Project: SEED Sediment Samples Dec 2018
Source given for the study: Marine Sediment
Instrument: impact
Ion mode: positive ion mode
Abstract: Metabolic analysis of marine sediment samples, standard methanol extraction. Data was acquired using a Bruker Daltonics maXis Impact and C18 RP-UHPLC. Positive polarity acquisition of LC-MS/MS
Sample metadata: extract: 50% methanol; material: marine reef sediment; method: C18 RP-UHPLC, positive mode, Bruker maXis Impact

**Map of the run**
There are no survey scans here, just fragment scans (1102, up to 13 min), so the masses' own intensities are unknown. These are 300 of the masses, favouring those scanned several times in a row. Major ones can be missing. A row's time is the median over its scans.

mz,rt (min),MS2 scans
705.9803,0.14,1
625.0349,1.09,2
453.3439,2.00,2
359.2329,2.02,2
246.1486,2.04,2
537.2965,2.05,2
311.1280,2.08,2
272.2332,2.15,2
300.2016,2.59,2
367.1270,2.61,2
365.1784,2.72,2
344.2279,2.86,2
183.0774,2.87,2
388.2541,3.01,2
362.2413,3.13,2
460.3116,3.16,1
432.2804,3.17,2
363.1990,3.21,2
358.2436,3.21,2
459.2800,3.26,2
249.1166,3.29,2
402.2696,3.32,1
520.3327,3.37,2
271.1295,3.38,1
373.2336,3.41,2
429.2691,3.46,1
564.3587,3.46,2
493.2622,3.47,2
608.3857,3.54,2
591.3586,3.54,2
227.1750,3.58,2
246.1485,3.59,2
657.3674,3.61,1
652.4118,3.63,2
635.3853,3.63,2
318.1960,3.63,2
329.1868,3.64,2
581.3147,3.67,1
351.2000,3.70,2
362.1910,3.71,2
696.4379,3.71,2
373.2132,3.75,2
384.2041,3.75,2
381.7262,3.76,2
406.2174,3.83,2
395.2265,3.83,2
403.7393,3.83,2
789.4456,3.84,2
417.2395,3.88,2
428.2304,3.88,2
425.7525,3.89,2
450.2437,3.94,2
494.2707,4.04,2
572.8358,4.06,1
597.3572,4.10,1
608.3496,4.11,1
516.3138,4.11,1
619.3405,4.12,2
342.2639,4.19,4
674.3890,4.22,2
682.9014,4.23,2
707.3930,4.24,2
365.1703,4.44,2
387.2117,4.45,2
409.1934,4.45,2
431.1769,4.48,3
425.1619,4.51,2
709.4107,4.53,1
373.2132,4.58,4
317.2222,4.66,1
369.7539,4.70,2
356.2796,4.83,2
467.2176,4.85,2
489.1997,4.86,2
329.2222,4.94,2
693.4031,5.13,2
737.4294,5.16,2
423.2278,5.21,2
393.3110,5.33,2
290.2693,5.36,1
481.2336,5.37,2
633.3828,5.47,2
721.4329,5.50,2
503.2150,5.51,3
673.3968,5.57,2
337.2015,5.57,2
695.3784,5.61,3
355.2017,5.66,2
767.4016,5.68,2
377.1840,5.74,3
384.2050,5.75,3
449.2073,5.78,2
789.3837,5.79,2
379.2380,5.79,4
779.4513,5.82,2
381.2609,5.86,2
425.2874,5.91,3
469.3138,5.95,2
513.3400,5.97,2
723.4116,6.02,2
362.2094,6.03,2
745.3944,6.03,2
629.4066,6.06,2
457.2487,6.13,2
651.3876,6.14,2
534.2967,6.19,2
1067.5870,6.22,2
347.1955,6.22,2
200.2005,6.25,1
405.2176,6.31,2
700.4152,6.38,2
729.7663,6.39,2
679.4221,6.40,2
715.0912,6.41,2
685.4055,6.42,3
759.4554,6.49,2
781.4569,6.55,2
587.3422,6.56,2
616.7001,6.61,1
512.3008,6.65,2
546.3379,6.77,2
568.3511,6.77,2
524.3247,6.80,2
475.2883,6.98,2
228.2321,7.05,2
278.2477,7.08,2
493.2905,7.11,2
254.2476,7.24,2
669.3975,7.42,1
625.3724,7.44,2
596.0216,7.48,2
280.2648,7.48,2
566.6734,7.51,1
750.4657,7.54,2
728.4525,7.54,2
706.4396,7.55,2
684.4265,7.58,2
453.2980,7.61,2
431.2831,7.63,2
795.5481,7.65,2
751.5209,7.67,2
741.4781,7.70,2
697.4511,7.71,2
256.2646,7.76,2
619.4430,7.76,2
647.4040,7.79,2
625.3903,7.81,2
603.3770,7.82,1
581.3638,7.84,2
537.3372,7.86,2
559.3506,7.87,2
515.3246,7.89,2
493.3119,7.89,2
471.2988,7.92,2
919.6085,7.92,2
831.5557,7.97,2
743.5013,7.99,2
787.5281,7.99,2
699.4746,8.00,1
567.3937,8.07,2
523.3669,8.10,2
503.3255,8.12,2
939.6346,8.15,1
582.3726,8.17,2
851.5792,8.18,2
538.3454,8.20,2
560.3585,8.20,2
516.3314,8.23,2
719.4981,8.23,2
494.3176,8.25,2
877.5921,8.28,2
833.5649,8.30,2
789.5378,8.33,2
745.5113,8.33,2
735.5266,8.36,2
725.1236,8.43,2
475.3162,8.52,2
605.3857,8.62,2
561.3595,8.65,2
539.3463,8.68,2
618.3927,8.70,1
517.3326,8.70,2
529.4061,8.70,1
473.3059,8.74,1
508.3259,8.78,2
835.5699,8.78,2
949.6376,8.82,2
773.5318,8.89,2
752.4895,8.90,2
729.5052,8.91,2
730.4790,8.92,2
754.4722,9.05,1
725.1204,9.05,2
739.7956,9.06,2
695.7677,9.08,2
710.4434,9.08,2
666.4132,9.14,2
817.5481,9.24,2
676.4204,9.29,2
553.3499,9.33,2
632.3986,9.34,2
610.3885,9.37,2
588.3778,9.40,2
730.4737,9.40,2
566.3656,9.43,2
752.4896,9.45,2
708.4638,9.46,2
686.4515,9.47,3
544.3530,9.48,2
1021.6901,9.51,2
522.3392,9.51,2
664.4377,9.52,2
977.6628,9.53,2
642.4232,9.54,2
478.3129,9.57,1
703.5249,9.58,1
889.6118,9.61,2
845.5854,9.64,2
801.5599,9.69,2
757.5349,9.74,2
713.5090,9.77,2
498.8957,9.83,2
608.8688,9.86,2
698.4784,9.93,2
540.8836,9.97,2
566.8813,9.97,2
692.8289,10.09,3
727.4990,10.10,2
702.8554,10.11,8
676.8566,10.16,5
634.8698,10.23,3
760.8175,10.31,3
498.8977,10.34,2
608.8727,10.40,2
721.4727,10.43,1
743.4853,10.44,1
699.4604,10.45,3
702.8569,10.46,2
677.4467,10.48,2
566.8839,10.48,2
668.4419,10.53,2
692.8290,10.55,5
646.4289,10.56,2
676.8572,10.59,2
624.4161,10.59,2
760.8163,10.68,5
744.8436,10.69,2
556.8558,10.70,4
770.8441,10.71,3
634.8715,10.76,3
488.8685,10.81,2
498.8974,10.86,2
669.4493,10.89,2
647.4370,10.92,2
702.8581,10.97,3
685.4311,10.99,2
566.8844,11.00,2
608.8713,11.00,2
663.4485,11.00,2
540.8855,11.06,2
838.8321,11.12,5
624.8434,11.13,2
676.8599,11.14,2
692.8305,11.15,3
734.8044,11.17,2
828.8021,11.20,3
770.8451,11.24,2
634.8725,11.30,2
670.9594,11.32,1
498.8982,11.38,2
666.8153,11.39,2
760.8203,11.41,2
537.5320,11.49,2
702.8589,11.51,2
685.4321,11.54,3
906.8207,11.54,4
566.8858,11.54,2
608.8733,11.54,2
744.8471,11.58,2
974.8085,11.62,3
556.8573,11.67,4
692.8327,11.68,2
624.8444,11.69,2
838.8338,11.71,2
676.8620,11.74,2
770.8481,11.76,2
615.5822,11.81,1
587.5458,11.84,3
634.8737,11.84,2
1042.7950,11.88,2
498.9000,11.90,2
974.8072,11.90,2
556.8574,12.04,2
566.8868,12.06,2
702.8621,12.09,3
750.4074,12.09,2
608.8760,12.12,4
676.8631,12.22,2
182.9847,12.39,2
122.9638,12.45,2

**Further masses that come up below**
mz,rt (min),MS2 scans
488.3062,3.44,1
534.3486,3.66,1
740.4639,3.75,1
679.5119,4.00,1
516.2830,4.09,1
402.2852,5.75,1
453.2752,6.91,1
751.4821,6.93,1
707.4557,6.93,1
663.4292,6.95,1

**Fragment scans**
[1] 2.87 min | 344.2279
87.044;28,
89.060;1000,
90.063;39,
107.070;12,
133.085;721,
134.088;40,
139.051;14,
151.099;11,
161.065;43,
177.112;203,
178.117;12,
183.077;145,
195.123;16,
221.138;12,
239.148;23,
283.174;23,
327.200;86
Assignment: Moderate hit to heptaethylene glycol, OCCOCCOCCOCCOCCOCCOCCO; C14H30O8 as [M+NH4]+. The formula is firmer than the structure. Compound class: Organooxygen compounds.
Annotated peaks:
87.044 C4H7O2+
89.060 C4H9O2+
133.085 C6H13O3+
195.123 C8H19O5+ loss of C6H15NO3

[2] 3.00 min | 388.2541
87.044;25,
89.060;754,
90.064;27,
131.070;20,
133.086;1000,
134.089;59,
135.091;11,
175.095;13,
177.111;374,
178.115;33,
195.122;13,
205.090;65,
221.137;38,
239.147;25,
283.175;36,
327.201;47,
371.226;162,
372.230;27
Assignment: [M+NH4]+ of C16H34O9, probably Octaethylene glycol, OCCOCCOCCOCCOCCOCCOCCOCCO. Likely class: Organooxygen compounds.
Ranked candidates for C16H34O9 [M+NH4]+:
Octaethylene glycol, OCCOCCOCCOCCOCCOCCOCCOCCO: 89%
something else: 11%
Annotated peaks:
89.060 C4H9O2+
133.086 C6H13O3+
177.111 C8H17O4+
327.201 C14H31O8+ loss of C2H7NO
371.226 C16H35O9+ loss of NH3

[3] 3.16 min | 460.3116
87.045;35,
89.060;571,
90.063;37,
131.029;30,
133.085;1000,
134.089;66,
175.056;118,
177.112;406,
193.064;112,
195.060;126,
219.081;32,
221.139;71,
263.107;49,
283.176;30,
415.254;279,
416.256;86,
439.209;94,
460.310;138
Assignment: [M+NH4]+ of C20H42O10; best candidate, uncertain: PEG-10EO, CCOCCOCCOCCOCCOCCOCCOCCOCCOCCO. Likely class: Organooxygen compounds.
Ranked candidates for C20H42O10 [M+NH4]+:
PEG-10EO, CCOCCOCCOCCOCCOCCOCCOCCOCCOCCO: 52%
something else: 48%
Annotated peaks:
89.060 C4H9O2+
133.085 C6H13O3+
177.112 C8H17O4+
221.139 C10H21O5+
415.254 C18H39O10+ loss of C2H7N
460.310 C20H46NO10+ (precursor)

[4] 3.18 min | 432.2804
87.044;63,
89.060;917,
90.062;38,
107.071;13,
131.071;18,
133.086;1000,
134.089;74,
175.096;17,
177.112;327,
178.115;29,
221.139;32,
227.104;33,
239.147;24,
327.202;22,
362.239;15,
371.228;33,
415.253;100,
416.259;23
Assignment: [M+NH4]+ of C18H38O10, probably Nonaethylene glycol, OCCOCCOCCOCCOCCOCCOCCOCCOCCO. Likely class: Organooxygen compounds.
Ranked candidates for C18H38O10 [M+NH4]+:
Nonaethylene glycol, OCCOCCOCCOCCOCCOCCOCCOCCOCCO: 88%
something else: 12%
Annotated peaks:
87.044 C4H7O2+
89.060 C4H9O2+
133.086 C6H13O3+
177.112 C8H17O4+
415.253 C18H39O10+ loss of NH3

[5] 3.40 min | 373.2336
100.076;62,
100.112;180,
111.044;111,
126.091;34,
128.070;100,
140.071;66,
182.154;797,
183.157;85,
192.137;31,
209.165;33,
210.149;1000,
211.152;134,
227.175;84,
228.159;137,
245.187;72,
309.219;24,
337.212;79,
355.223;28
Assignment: [M+H]+ of C18H32N2O6, probably O=C(O)CCCCC(=O)NCCCCCCNC(=O)CCCCC(=O)O.
Ranked candidates for C18H32N2O6 [M+H]+:
O=C(O)CCCCC(=O)NCCCCCCNC(=O)CCCCC(=O)O: 78%
something else: 22%
Annotated peaks:
100.076 C5H10NO+
100.112 C6H14N+
111.044 C6H7O2+
128.070 C6H10NO2+
140.071 C7H10NO2+
182.154 C11H20NO+ loss of C7H13NO5
210.149 C12H20NO2+ loss of C6H13NO4
227.175 C12H23N2O2+ loss of C6H10O4
228.159 C12H22NO3+ loss of C6H11NO3
337.212 C18H29N2O4+ loss of 2 H2O

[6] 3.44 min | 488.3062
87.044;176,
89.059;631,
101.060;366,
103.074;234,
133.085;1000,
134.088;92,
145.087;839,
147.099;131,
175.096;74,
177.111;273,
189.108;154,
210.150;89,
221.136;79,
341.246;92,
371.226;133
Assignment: [M+NH4]+ of C21H42O11; best candidate, uncertain: CCOC(=O)CCOCCOCCOCCOCCOCCOCCOCCOCCO.
Ranked candidates for C21H42O11 [M+NH4]+:
CCOC(=O)CCOCCOCCOCCOCCOCCOCCOCCOCCO: 63%
something else: 37%
Annotated peaks:
87.044 C4H7O2+
89.059 C4H9O2+
101.060 C5H9O2+
103.074 C5H11O2+
133.085 C6H13O3+
145.087 C7H13O3+
175.096 C8H15O4+
177.111 C8H17O4+
210.150 C12H20NO2+
371.226 C16H35O9+ loss of C5H11NO2

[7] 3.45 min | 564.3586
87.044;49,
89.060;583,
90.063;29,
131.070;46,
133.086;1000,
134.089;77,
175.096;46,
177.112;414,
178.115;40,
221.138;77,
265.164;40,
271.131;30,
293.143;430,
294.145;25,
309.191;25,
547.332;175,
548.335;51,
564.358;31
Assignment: Level 2: dodecaethylene glycol | C24H50O13 | [M+NH4]+ | OCCOCCOCCOCCOCCOCCOCCOCCOCCOCCOCCOCCO A positional isomer or stereoisomer could give the same spectrum.
Annotated peaks:
87.044 C4H7O2+
89.060 C4H9O2+
131.070 C6H11O3+
133.086 C6H13O3+
175.096 C8H15O4+
177.112 C8H17O4+
221.138 C10H21O5+
265.164 C12H25O6+
309.191 C14H29O7+
547.332 C24H51O13+ loss of NH3
564.358 C24H54NO13+ (precursor)

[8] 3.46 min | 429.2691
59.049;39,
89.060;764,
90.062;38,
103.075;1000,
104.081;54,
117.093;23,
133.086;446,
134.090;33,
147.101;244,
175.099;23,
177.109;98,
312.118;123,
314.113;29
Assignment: [M+H]+ of C19H40O10, probably nonaethylene glycol monomethyl ether, COCCOCCOCCOCCOCCOCCOCCOCCOCCO. Likely class: Organooxygen compounds.
Ranked candidates for C19H40O10 [M+H]+:
nonaethylene glycol monomethyl ether, COCCOCCOCCOCCOCCOCCOCCOCCOCCO: 76%
something else: 24%
Annotated peaks:
89.060 C4H9O2+
103.075 C5H11O2+
133.086 C6H13O3+
147.101 C7H15O3+

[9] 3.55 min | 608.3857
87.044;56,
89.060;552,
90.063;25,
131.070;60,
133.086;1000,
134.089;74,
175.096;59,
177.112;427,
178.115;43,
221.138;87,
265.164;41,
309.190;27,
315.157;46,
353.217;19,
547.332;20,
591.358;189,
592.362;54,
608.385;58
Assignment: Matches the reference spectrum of HO-PEG13-OH. Formula C26H54O14, ion [M+NH4]+, structure O(CCO)CCOCCOCCOCCOCCOCCOCCOCCOCCOCCOCCOCCO.
Annotated peaks:
87.044 C4H7O2+
89.060 C4H9O2+
133.086 C6H13O3+
177.112 C8H17O4+
221.138 C10H21O5+
265.164 C12H25O6+
309.190 C14H29O7+
608.385 C26H58NO14+ (precursor)

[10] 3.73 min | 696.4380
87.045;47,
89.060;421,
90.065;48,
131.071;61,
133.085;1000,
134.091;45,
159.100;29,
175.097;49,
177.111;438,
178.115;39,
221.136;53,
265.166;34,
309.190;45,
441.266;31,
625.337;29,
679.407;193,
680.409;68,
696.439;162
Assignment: [M+NH4]+ of C30H62O16, probably HO-PEG15-OH, OCCOCCOCCOCCOCCOCCOCCOCCOCCOCCOCCOCCOCCOCCOCCO. Likely class: Organooxygen compounds. A better scan would help confirm this.
Ranked candidates for C30H62O16 [M+NH4]+:
HO-PEG15-OH, OCCOCCOCCOCCOCCOCCOCCOCCOCCOCCOCCOCCOCCOCCOCCO: 84%
something else: 16%
Annotated peaks:
87.045 C4H7O2+
89.060 C4H9O2+
131.071 C6H11O3+
133.085 C6H13O3+
309.190 C14H29O7+
696.439 C30H66NO16+ (precursor)

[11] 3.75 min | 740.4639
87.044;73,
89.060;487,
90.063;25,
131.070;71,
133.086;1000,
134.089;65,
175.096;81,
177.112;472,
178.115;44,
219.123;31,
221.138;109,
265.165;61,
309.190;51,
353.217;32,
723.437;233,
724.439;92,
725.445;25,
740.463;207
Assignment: [M+NH4]+ of C32H66O17; best candidate, uncertain: HO-PEG16-OH, OCCOCCOCCOCCOCCOCCOCCOCCOCCOCCOCCOCCOCCOCCOCCOCCO. Likely class: Organooxygen compounds.
Ranked candidates for C32H66O17 [M+NH4]+:
HO-PEG16-OH, OCCOCCOCCOCCOCCOCCOCCOCCOCCOCCOCCOCCOCCOCCOCCOCCO: 69%
something else: 31%
Annotated peaks:
87.044 C4H7O2+
89.060 C4H9O2+
131.070 C6H11O3+
133.086 C6H13O3+
175.096 C8H15O4+
177.112 C8H17O4+
221.138 C10H21O5+
265.165 C12H25O6+
309.190 C14H29O7+
723.437 C32H67O17+ loss of NH3
740.463 C32H70NO17+ (precursor)

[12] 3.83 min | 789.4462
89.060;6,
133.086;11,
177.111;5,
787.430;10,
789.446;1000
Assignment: [M+Na]+ of C34H70O18; best candidate, uncertain: HO-PEG17-OH, OCCOCCOCCOCCOCCOCCOCCOCCOCCOCCOCCOCCOCCOCCOCCOCCOCCO.
Ranked candidates for C34H70O18 [M+Na]+:
HO-PEG17-OH, OCCOCCOCCOCCOCCOCCOCCOCCOCCOCCOCCOCCOCCOCCOCCOCCOCCO: 68%
something else: 32%
Annotated peaks:
89.060 C4H9O2+
133.086 C6H13O3+
177.111 C8H17O4+
789.446 C34H70NaO18+ (precursor)

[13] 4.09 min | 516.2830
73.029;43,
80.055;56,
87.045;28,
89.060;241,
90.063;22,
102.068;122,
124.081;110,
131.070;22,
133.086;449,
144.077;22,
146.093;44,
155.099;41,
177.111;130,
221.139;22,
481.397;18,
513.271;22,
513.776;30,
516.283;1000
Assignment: [M+NH4]+ of C22H42O10S; a weak lead is CCCCCCCCCCCCOCCOCCOCCOC(=O)CC(C(=O)O)S(=O)(=O)O or something close to it. A better scan would help confirm this.
Annotated peaks:
73.029 C3H5O2+
87.045 C4H7O2+
89.060 C4H9O2+
131.070 C6H11O3+
133.086 C6H13O3+
177.111 C8H17O4+
221.139 C10H21O5+
516.283 C22H46NO10S+ (precursor)

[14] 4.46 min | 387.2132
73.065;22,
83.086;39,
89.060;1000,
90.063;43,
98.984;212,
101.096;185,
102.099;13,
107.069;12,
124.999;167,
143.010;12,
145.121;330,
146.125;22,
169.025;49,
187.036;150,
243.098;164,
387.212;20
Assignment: [M+H]+ of C16H35O8P, probably bis[2-(2-butoxyethoxy)ethyl] hydrogen phosphate, CCCCOCCOCCOP(=O)(O)OCCOCCOCCCC. Likely class: Organic phosphoric acids and derivatives.
Ranked candidates for C16H35O8P [M+H]+:
bis[2-(2-butoxyethoxy)ethyl] hydrogen phosphate, CCCCOCCOCCOP(=O)(O)OCCOCCOCCCC: 70%
something else: 30%
Annotated peaks:
89.060 C4H9O2+
98.984 H4O4P+
101.096 C6H13O+
124.999 C2H6O4P+
145.121 C8H17O2+
169.025 C4H10O5P+
187.036 C4H12O6P+
387.212 C16H36O8P+ (precursor)

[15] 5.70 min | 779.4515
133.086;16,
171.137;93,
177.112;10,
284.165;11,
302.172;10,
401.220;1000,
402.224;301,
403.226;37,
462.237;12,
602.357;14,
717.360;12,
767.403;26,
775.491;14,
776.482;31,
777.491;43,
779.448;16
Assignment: [2M+Na]+ of C24H30N2O2; best candidate, uncertain: N-[(5-benzamido-1,3,3-trimethylcyclohexyl)methyl]benzamide, CC1(C)CC(NC(=O)c2ccccc2)CC(C)(CNC(=O)c2ccccc2)C1. Likely class: Benzene and substituted derivatives. This ion alone may not settle the call.
Annotated peaks:
171.137 C10H19O2+
779.448 C48H60N4NaO4+ (precursor)

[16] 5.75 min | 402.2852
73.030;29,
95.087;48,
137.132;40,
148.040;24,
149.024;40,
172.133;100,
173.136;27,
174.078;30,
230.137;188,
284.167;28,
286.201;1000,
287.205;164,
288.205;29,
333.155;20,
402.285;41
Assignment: [M+H]+ of C21H39NO6; best candidate, uncertain: butyl 3-[bis(3-butoxy-3-oxopropyl)amino]propanoate, CCCCOC(=O)CCN(CCC(=O)OCCCC)CCC(=O)OCCCC.
Ranked candidates for C21H39NO6 [M+H]+:
butyl 3-[bis(3-butoxy-3-oxopropyl)amino]propanoate, CCCCOC(=O)CCN(CCC(=O)OCCCC)CCC(=O)OCCCC: 53%
CC(C)COC(=O)CCN(CCC(=O)OCC(C)C)CCC(=O)OCC(C)C: 9%
something else: 38%
Annotated peaks:
172.133 C9H18NO2+
286.201 C15H28NO4+ loss of C6H12O2
402.285 C21H40NO6+ (precursor)

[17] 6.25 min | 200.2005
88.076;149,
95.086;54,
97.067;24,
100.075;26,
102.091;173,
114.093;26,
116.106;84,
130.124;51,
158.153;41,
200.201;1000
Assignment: Likely Dodecanamide, CCCCCCCCCCCC(N)=O or a close isomer (C12H25NO, [M+H]+). Likely class: Fatty Acyls. A better scan would help confirm this.
Annotated peaks:
88.076 C4H10NO+ loss of C8H16
95.086 C7H11+
102.091 C5H12NO+ loss of C7H14
200.201 C12H26NO+ (precursor)

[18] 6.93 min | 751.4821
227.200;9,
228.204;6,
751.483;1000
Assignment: [M+Na]+ of C36H72O14; a weak lead is CCCCCCCCCCCC(=O)OCCOCCOCCOCCOCCOCCOCCOCCOCCOCCOCCOCCO or something close to it.
Annotated peaks:
227.200 C14H27O2+
751.483 C36H72NaO14+ (precursor)

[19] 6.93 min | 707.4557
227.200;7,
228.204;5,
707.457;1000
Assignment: Likely CCCCCCCCCCCC(=O)OCCOCCOCCOCCOCCOCCOCCOCCOCCOCCOCCO or a close isomer (C34H68O13, [M+Na]+).
Annotated peaks:
227.200 C14H27O2+
707.457 C34H68NaO13+ (precursor)

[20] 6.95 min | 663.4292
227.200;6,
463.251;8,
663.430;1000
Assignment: [M+Na]+ of C32H64O12; a weak lead is CCCCCCCCCCCC(=O)OCCOCCOCCOCCOCCOCCOCCOCCOCCOCCO or something close to it. A better scan would help confirm this.
Annotated peaks:
227.200 C14H27O2+
463.251 C20H40NaO10+
663.430 C32H64NaO12+ (precursor)

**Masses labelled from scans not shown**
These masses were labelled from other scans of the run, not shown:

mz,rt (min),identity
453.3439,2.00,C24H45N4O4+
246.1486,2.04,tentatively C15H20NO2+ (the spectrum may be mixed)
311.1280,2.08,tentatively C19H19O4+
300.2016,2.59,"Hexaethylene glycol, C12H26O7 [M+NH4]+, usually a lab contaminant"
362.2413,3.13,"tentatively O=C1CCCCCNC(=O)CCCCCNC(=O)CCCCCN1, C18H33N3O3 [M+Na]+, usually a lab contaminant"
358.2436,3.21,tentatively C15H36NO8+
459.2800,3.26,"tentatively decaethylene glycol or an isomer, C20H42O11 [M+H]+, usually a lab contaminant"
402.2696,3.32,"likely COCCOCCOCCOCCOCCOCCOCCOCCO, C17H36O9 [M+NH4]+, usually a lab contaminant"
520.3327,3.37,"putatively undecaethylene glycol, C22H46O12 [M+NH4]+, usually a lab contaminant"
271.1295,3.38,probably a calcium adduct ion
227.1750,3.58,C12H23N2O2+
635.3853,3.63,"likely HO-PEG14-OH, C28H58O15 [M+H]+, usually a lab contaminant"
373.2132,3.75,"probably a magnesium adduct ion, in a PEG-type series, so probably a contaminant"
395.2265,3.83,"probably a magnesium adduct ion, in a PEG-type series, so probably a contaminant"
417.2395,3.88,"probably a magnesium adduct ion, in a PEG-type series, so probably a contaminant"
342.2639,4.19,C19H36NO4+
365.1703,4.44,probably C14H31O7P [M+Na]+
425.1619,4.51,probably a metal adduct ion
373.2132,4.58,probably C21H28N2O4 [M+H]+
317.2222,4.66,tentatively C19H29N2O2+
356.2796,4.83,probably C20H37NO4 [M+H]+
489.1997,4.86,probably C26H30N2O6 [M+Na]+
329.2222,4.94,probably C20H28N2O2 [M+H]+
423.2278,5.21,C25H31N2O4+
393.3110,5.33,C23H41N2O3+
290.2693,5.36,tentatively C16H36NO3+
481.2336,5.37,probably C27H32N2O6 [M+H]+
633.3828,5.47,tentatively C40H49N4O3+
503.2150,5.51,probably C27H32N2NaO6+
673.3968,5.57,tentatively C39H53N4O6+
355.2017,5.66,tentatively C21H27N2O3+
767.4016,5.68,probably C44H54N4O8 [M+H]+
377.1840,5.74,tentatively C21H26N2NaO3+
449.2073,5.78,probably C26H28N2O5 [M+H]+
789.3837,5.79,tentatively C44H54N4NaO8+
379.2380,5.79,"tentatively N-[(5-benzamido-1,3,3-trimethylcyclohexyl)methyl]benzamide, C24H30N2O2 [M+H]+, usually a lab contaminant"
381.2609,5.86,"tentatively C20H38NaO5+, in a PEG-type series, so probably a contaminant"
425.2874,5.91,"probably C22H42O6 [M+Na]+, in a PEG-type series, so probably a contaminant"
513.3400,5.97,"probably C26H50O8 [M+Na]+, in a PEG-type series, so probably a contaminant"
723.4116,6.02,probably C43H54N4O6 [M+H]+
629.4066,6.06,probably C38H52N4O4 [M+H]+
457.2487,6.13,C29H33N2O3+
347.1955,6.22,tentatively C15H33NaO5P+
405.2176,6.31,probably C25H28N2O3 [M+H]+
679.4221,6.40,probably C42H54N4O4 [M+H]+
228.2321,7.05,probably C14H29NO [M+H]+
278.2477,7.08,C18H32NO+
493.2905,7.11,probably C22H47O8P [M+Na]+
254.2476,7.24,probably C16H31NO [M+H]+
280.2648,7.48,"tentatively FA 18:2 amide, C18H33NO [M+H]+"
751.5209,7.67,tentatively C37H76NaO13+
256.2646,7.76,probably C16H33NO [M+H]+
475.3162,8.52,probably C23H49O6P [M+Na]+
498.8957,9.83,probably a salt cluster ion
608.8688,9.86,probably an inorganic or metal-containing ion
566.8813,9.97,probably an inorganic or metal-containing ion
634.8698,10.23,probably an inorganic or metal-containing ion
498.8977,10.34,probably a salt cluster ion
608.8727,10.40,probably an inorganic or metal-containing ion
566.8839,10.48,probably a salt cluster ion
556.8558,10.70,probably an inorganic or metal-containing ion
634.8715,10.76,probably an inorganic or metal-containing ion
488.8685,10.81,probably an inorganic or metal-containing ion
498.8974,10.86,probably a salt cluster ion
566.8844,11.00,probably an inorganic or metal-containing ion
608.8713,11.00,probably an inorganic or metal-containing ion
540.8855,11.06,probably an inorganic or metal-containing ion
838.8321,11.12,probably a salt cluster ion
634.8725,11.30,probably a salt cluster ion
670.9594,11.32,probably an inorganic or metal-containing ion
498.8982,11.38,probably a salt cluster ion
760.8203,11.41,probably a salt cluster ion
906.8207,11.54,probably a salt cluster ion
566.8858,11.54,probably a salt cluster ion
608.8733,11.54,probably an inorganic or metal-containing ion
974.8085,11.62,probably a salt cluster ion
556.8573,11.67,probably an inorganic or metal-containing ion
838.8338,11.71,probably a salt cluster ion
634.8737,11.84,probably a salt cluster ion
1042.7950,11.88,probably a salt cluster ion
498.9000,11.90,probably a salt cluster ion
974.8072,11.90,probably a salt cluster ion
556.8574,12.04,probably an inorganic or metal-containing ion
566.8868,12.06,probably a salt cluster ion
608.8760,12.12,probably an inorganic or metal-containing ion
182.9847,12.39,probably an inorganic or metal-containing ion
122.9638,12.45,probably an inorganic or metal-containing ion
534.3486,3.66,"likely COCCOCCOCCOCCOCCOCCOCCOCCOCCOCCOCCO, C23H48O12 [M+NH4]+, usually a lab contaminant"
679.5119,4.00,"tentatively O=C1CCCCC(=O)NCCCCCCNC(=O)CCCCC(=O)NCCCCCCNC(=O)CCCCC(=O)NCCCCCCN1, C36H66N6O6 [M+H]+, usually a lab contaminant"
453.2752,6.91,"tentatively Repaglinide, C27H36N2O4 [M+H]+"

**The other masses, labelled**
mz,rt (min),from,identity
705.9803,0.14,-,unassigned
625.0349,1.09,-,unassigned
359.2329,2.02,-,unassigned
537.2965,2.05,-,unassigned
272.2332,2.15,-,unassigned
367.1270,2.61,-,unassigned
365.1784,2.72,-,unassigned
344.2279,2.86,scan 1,"tentatively heptaethylene glycol or an isomer, C14H30O8 [M+NH4]+, usually a lab contaminant"
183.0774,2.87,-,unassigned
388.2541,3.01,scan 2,"likely Octaethylene glycol, C16H34O9 [M+NH4]+, usually a lab contaminant"
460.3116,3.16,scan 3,"tentatively PEG-10EO, C20H42O10 [M+NH4]+, usually a lab contaminant"
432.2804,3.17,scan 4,"likely Nonaethylene glycol, C18H38O10 [M+NH4]+, usually a lab contaminant"
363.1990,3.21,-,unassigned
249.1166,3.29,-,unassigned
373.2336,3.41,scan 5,"likely O=C(O)CCCCC(=O)NCCCCCCNC(=O)CCCCC(=O)O, C18H32N2O6 [M+H]+, usually a lab contaminant"
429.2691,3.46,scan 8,"likely nonaethylene glycol monomethyl ether, C19H40O10 [M+H]+, usually a lab contaminant"
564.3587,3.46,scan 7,"putatively dodecaethylene glycol, C24H50O13 [M+NH4]+, usually a lab contaminant"
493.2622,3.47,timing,"probably [M+Na]+ of the molecule that gives 488.3062 (tentatively CCOC(=O)CCOCCOCCOCCOCCOCCOCCOCCOCCO), usually a lab contaminant"
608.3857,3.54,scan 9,"putatively HO-PEG13-OH, C26H54O14 [M+NH4]+, usually a lab contaminant"
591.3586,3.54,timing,"probably [M+H]+ of the molecule that gives 608.3857 (putatively HO-PEG13-OH), usually a lab contaminant"
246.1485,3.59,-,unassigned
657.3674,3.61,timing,"probably [M+Na]+ of the molecule that gives 635.3853 (likely HO-PEG14-OH), usually a lab contaminant"
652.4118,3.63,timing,"probably [M+NH4]+ of the molecule that gives 635.3853 (likely HO-PEG14-OH), usually a lab contaminant"
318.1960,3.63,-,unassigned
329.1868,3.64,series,"likely an ethoxylated polymer, one of a series 44.026 Da apart in neutral mass"
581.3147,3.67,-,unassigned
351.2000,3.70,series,"likely an ethoxylated polymer, one of a series 44.026 Da apart in neutral mass"
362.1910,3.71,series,"likely an ethoxylated polymer, one of a series 44.026 Da apart in neutral mass"
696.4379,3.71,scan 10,"likely HO-PEG15-OH, C30H62O16 [M+NH4]+, usually a lab contaminant"
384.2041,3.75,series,"likely an ethoxylated polymer, one of a series 44.026 Da apart in neutral mass"
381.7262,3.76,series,"likely an ethoxylated polymer, one of a series 44.026 Da apart in neutral mass"
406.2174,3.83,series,"likely an ethoxylated polymer, one of a series 44.026 Da apart in neutral mass"
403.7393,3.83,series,"likely an ethoxylated polymer, one of a series 44.026 Da apart in neutral mass"
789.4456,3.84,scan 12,"tentatively HO-PEG17-OH, C34H70O18 [M+Na]+, usually a lab contaminant"
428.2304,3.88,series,"likely an ethoxylated polymer, one of a series 44.026 Da apart in neutral mass"
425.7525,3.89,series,"likely an ethoxylated polymer, one of a series 44.026 Da apart in neutral mass"
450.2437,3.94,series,"likely an ethoxylated polymer, one of a series 44.026 Da apart in neutral mass"
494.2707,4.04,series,"likely an ethoxylated polymer, one of a series 44.026 Da apart in neutral mass"
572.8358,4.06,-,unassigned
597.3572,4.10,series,"likely an ethoxylated polymer, one of a series 44.026 Da apart in neutral mass"
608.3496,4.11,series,"likely an ethoxylated polymer, one of a series 44.026 Da apart in neutral mass"
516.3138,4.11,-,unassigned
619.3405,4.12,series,"likely an ethoxylated polymer, one of a series 44.026 Da apart in neutral mass"
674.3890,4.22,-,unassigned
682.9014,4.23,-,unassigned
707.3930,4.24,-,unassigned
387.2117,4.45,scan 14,"likely bis[2-(2-butoxyethoxy)ethyl] hydrogen phosphate, C16H35O8P [M+H]+, usually a lab contaminant"
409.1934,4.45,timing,"probably [M+Na]+ of the molecule that gives 387.2117 (C16H35O8P), usually a lab contaminant"
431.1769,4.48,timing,"probably [M+2Na-H]+ of the molecule that gives 387.2117 (C16H35O8P), usually a lab contaminant"
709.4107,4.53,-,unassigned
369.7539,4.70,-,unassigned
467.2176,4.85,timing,probably [M+H]+ of the molecule that gives 489.1997 (C26H30N2O6)
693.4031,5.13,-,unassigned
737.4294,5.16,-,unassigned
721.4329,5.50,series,"likely an ethoxylated polymer, one of a series 44.026 Da apart in neutral mass"
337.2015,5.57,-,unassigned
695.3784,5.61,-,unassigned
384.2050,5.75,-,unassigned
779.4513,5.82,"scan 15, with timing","probably [2M+Na]+ of the molecule that gives 379.2380 (C24H30N2O2), usually a lab contaminant"
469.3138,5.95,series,"likely an ethoxylated polymer, one of a series 44.026 Da apart in neutral mass"
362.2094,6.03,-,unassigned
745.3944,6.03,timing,probably [M+Na]+ of the molecule that gives 723.4116 (C43H54N4O6)
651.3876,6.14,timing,probably [M+Na]+ of the molecule that gives 629.4066 (C38H52N4O4)
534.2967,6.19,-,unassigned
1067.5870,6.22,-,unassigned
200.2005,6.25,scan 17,"likely Dodecanamide or an isomer, C12H25NO [M+H]+, usually a lab contaminant"
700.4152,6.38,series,"likely an ethoxylated polymer, one of a series 44.026 Da apart in neutral mass"
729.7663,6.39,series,"likely an ethoxylated polymer, one of a series 44.026 Da apart in neutral mass"
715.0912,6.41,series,"likely an ethoxylated polymer, one of a series 44.026 Da apart in neutral mass"
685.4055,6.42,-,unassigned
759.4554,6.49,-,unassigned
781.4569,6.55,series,"likely an ethoxylated polymer, one of a series 44.026 Da apart in neutral mass"
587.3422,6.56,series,"likely an ethoxylated polymer, one of a series 44.026 Da apart in neutral mass"
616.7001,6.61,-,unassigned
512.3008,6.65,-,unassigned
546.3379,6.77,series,"likely an ethoxylated polymer, one of a series 44.026 Da apart in neutral mass"
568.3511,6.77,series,"likely an ethoxylated polymer, one of a series 44.026 Da apart in neutral mass"
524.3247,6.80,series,"likely an ethoxylated polymer, one of a series 44.026 Da apart in neutral mass"
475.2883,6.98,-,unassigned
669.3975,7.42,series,"likely an ethoxylated polymer, one of a series 44.026 Da apart in neutral mass"
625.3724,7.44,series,"likely an ethoxylated polymer, one of a series 44.026 Da apart in neutral mass"
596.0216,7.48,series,"likely an ethoxylated polymer, one of a series 44.026 Da apart in neutral mass"
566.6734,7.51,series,"likely an ethoxylated polymer, one of a series 44.026 Da apart in neutral mass"
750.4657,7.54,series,"likely an ethoxylated polymer, one of a series 44.026 Da apart in neutral mass"
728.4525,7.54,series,"likely an ethoxylated polymer, one of a series 44.026 Da apart in neutral mass"
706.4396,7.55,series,"likely an ethoxylated polymer, one of a series 44.026 Da apart in neutral mass"
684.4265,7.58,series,"likely an ethoxylated polymer, one of a series 44.026 Da apart in neutral mass"
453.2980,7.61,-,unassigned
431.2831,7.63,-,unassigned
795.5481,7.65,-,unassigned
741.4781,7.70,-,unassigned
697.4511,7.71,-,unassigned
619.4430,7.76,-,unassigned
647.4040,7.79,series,"likely an ethoxylated polymer, one of a series 44.026 Da apart in neutral mass"
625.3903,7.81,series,"likely an ethoxylated polymer, one of a series 44.026 Da apart in neutral mass"
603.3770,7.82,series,"likely an ethoxylated polymer, one of a series 44.026 Da apart in neutral mass"
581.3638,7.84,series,"likely an ethoxylated polymer, one of a series 44.026 Da apart in neutral mass"
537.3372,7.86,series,"likely an ethoxylated polymer, one of a series 44.026 Da apart in neutral mass"
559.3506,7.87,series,"likely an ethoxylated polymer, one of a series 44.026 Da apart in neutral mass"
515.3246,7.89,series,"likely an ethoxylated polymer, one of a series 44.026 Da apart in neutral mass"
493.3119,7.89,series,"likely an ethoxylated polymer, one of a series 44.026 Da apart in neutral mass"
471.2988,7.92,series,"likely an ethoxylated polymer, one of a series 44.026 Da apart in neutral mass"
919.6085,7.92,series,"likely an ethoxylated polymer, one of a series 44.026 Da apart in neutral mass"
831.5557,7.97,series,"likely an ethoxylated polymer, one of a series 44.026 Da apart in neutral mass"
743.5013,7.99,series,"likely an ethoxylated polymer, one of a series 44.026 Da apart in neutral mass"
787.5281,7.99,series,"likely an ethoxylated polymer, one of a series 44.026 Da apart in neutral mass"
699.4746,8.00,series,"likely an ethoxylated polymer, one of a series 44.026 Da apart in neutral mass"
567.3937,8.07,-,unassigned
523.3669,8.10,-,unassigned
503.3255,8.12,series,"likely an ethoxylated polymer, one of a series 44.026 Da apart in neutral mass"
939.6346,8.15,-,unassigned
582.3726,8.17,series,"likely an ethoxylated polymer, one of a series 44.026 Da apart in neutral mass"
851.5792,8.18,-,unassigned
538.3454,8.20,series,"likely an ethoxylated polymer, one of a series 44.026 Da apart in neutral mass"
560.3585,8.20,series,"likely an ethoxylated polymer, one of a series 44.026 Da apart in neutral mass"
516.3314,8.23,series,"likely an ethoxylated polymer, one of a series 44.026 Da apart in neutral mass"
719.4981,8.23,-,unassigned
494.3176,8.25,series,"likely an ethoxylated polymer, one of a series 44.026 Da apart in neutral mass"
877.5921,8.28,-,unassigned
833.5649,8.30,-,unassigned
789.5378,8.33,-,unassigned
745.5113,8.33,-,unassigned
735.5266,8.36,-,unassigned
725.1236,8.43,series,"likely an ethoxylated polymer, one of a series 44.026 Da apart in neutral mass"
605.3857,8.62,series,"likely an ethoxylated polymer, one of a series 44.026 Da apart in neutral mass"
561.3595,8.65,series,"likely an ethoxylated polymer, one of a series 44.026 Da apart in neutral mass"
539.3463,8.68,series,"likely an ethoxylated polymer, one of a series 44.026 Da apart in neutral mass"
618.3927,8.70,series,"likely an ethoxylated polymer, one of a series 44.026 Da apart in neutral mass"
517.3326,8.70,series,"likely an ethoxylated polymer, one of a series 44.026 Da apart in neutral mass"
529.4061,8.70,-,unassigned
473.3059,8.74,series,"likely an ethoxylated polymer, one of a series 44.026 Da apart in neutral mass"
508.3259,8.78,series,"likely an ethoxylated polymer, one of a series 44.026 Da apart in neutral mass"
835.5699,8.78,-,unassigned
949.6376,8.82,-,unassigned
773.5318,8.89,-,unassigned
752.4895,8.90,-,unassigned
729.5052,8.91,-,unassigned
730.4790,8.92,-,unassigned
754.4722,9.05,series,"likely an ethoxylated polymer, one of a series 44.026 Da apart in neutral mass"
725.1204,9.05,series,"likely an ethoxylated polymer, one of a series 44.026 Da apart in neutral mass"
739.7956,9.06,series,"likely an ethoxylated polymer, one of a series 44.026 Da apart in neutral mass"
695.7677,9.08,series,"likely an ethoxylated polymer, one of a series 44.026 Da apart in neutral mass"
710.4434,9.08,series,"likely an ethoxylated polymer, one of a series 44.026 Da apart in neutral mass"
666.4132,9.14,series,"likely an ethoxylated polymer, one of a series 44.026 Da apart in neutral mass"
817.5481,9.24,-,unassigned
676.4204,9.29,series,"likely an ethoxylated polymer, one of a series 44.026 Da apart in neutral mass"
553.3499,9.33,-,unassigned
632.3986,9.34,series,"likely an ethoxylated polymer, one of a series 44.026 Da apart in neutral mass"
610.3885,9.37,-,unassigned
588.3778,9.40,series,"likely an ethoxylated polymer, one of a series 44.026 Da apart in neutral mass"
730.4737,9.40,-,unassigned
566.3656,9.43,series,"likely an ethoxylated polymer, one of a series 44.026 Da apart in neutral mass"
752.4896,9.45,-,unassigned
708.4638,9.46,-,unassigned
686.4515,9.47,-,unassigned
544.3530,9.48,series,"likely an ethoxylated polymer, one of a series 44.026 Da apart in neutral mass"
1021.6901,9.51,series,"likely an ethoxylated polymer, one of a series 44.026 Da apart in neutral mass"
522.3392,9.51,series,"likely an ethoxylated polymer, one of a series 44.026 Da apart in neutral mass"
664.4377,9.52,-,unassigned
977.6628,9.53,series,"likely an ethoxylated polymer, one of a series 44.026 Da apart in neutral mass"
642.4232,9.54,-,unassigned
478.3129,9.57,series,"likely an ethoxylated polymer, one of a series 44.026 Da apart in neutral mass"
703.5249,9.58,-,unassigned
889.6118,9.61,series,"likely an ethoxylated polymer, one of a series 44.026 Da apart in neutral mass"
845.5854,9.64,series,"likely an ethoxylated polymer, one of a series 44.026 Da apart in neutral mass"
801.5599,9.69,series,"likely an ethoxylated polymer, one of a series 44.026 Da apart in neutral mass"
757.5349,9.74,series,"likely an ethoxylated polymer, one of a series 44.026 Da apart in neutral mass"
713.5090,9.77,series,"likely an ethoxylated polymer, one of a series 44.026 Da apart in neutral mass"
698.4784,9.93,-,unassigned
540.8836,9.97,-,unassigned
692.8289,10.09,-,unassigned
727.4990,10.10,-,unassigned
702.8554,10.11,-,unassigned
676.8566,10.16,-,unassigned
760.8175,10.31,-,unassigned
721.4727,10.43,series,"likely an ethoxylated polymer, one of a series 44.026 Da apart in neutral mass"
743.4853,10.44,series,"likely an ethoxylated polymer, one of a series 44.026 Da apart in neutral mass"
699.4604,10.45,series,"likely an ethoxylated polymer, one of a series 44.026 Da apart in neutral mass"
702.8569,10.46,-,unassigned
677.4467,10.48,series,"likely an ethoxylated polymer, one of a series 44.026 Da apart in neutral mass"
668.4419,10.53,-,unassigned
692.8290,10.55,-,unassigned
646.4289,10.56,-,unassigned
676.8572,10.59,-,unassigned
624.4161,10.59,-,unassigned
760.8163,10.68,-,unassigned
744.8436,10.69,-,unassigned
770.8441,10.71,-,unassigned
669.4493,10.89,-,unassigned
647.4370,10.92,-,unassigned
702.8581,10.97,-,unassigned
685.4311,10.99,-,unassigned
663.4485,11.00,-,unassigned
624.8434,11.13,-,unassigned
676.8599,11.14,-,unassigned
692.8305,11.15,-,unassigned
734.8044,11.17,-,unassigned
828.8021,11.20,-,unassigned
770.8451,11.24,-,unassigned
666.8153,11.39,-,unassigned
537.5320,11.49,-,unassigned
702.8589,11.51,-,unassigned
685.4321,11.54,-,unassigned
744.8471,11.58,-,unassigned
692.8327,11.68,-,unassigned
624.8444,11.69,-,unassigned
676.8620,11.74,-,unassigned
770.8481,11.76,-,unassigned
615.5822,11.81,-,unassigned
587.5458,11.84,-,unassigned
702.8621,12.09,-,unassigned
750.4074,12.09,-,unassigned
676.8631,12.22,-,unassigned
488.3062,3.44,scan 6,"tentatively CCOC(=O)CCOCCOCCOCCOCCOCCOCCOCCOCCO, C21H42O11 [M+NH4]+, usually a lab contaminant"
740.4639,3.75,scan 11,"tentatively HO-PEG16-OH, C32H66O17 [M+NH4]+, usually a lab contaminant"
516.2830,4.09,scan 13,"tentatively CCCCCCCCCCCCOCCOCCOCCOC(=O)CC(C(=O)O)S(=O)(=O)O or an isomer, C22H42O10S [M+NH4]+, usually a lab contaminant"
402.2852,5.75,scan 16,"tentatively butyl 3-[bis(3-butoxy-3-oxopropyl)amino]propanoate, C21H39NO6 [M+H]+, usually a lab contaminant"
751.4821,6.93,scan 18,"tentatively CCCCCCCCCCCC(=O)OCCOCCOCCOCCOCCOCCOCCOCCOCCOCCOCCOCCO or an isomer, C36H72O14 [M+Na]+, usually a lab contaminant"
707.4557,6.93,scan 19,"likely CCCCCCCCCCCC(=O)OCCOCCOCCOCCOCCOCCOCCOCCOCCOCCOCCO or an isomer, C34H68O13 [M+Na]+, usually a lab contaminant"
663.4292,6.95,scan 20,"tentatively CCCCCCCCCCCC(=O)OCCOCCOCCOCCOCCOCCOCCOCCOCCOCCO or an isomer, C32H64O12 [M+Na]+, usually a lab contaminant"

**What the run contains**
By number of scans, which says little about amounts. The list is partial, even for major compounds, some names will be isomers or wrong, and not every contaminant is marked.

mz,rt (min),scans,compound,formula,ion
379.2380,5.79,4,"tentatively N-[(5-benzamido-1,3,3-trimethylcyclohexyl)methyl]benzamide, usually a lab contaminant",C24H30N2O2,[M+H]+
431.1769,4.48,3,"likely bis[2-(2-butoxyethoxy)ethyl] hydrogen phosphate, usually a lab contaminant",C16H35O8P,probably [M+2Na-H]+
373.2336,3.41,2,"likely O=C(O)CCCCC(=O)NCCCCCCNC(=O)CCCCC(=O)O, usually a lab contaminant",C18H32N2O6,[M+H]+
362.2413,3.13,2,"tentatively O=C1CCCCCNC(=O)CCCCCNC(=O)CCCCCN1, usually a lab contaminant",C18H33N3O3,[M+Na]+
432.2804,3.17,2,"likely Nonaethylene glycol, usually a lab contaminant",C18H38O10,[M+NH4]+
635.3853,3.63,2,"likely HO-PEG14-OH, usually a lab contaminant",C28H58O15,[M+H]+
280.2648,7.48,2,tentatively FA 18:2 amide,C18H33NO,[M+H]+
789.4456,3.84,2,"tentatively HO-PEG17-OH, usually a lab contaminant",C34H70O18,[M+Na]+
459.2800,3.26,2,"tentatively decaethylene glycol or an isomer, usually a lab contaminant",C20H42O11,[M+H]+
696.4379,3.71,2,"likely HO-PEG15-OH, usually a lab contaminant",C30H62O16,[M+NH4]+
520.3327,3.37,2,"putatively undecaethylene glycol, usually a lab contaminant",C22H46O12,[M+NH4]+
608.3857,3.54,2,"putatively HO-PEG13-OH, usually a lab contaminant",C26H54O14,[M+NH4]+
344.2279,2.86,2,"tentatively heptaethylene glycol or an isomer, usually a lab contaminant",C14H30O8,[M+NH4]+
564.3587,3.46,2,"putatively dodecaethylene glycol, usually a lab contaminant",C24H50O13,[M+NH4]+
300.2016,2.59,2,"Hexaethylene glycol, usually a lab contaminant",C12H26O7,[M+NH4]+
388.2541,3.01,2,"likely Octaethylene glycol, usually a lab contaminant",C16H34O9,[M+NH4]+
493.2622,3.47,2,"tentatively CCOC(=O)CCOCCOCCOCCOCCOCCOCCOCCOCCO, usually a lab contaminant",C21H42O11,probably [M+Na]+
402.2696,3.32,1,"likely COCCOCCOCCOCCOCCOCCOCCOCCO, usually a lab contaminant",C17H36O9,[M+NH4]+
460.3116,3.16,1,"tentatively PEG-10EO, usually a lab contaminant",C20H42O10,[M+NH4]+
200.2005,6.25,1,"likely Dodecanamide or an isomer, usually a lab contaminant",C12H25NO,[M+H]+
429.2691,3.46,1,"likely nonaethylene glycol monomethyl ether, usually a lab contaminant",C19H40O10,[M+H]+
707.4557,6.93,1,"likely CCCCCCCCCCCC(=O)OCCOCCOCCOCCOCCOCCOCCOCCOCCOCCOCCO or an isomer, usually a lab contaminant",C34H68O13,[M+Na]+
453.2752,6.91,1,tentatively Repaglinide,C27H36N2O4,[M+H]+
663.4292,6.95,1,"tentatively CCCCCCCCCCCC(=O)OCCOCCOCCOCCOCCOCCOCCOCCOCCOCCO or an isomer, usually a lab contaminant",C32H64O12,[M+Na]+
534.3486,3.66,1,"likely COCCOCCOCCOCCOCCOCCOCCOCCOCCOCCOCCO, usually a lab contaminant",C23H48O12,[M+NH4]+
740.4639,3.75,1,"tentatively HO-PEG16-OH, usually a lab contaminant",C32H66O17,[M+NH4]+
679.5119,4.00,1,"tentatively O=C1CCCCC(=O)NCCCCCCNC(=O)CCCCC(=O)NCCCCCCNC(=O)CCCCC(=O)NCCCCCCN1, usually a lab contaminant",C36H66N6O6,[M+H]+
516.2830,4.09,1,"tentatively CCCCCCCCCCCCOCCOCCOCCOC(=O)CC(C(=O)O)S(=O)(=O)O or an isomer, usually a lab contaminant",C22H42O10S,[M+NH4]+
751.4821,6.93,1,"tentatively CCCCCCCCCCCC(=O)OCCOCCOCCOCCOCCOCCOCCOCCOCCOCCOCCOCCO or an isomer, usually a lab contaminant",C36H72O14,[M+Na]+
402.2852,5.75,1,"tentatively butyl 3-[bis(3-butoxy-3-oxopropyl)amino]propanoate, usually a lab contaminant",C21H39NO6,[M+H]+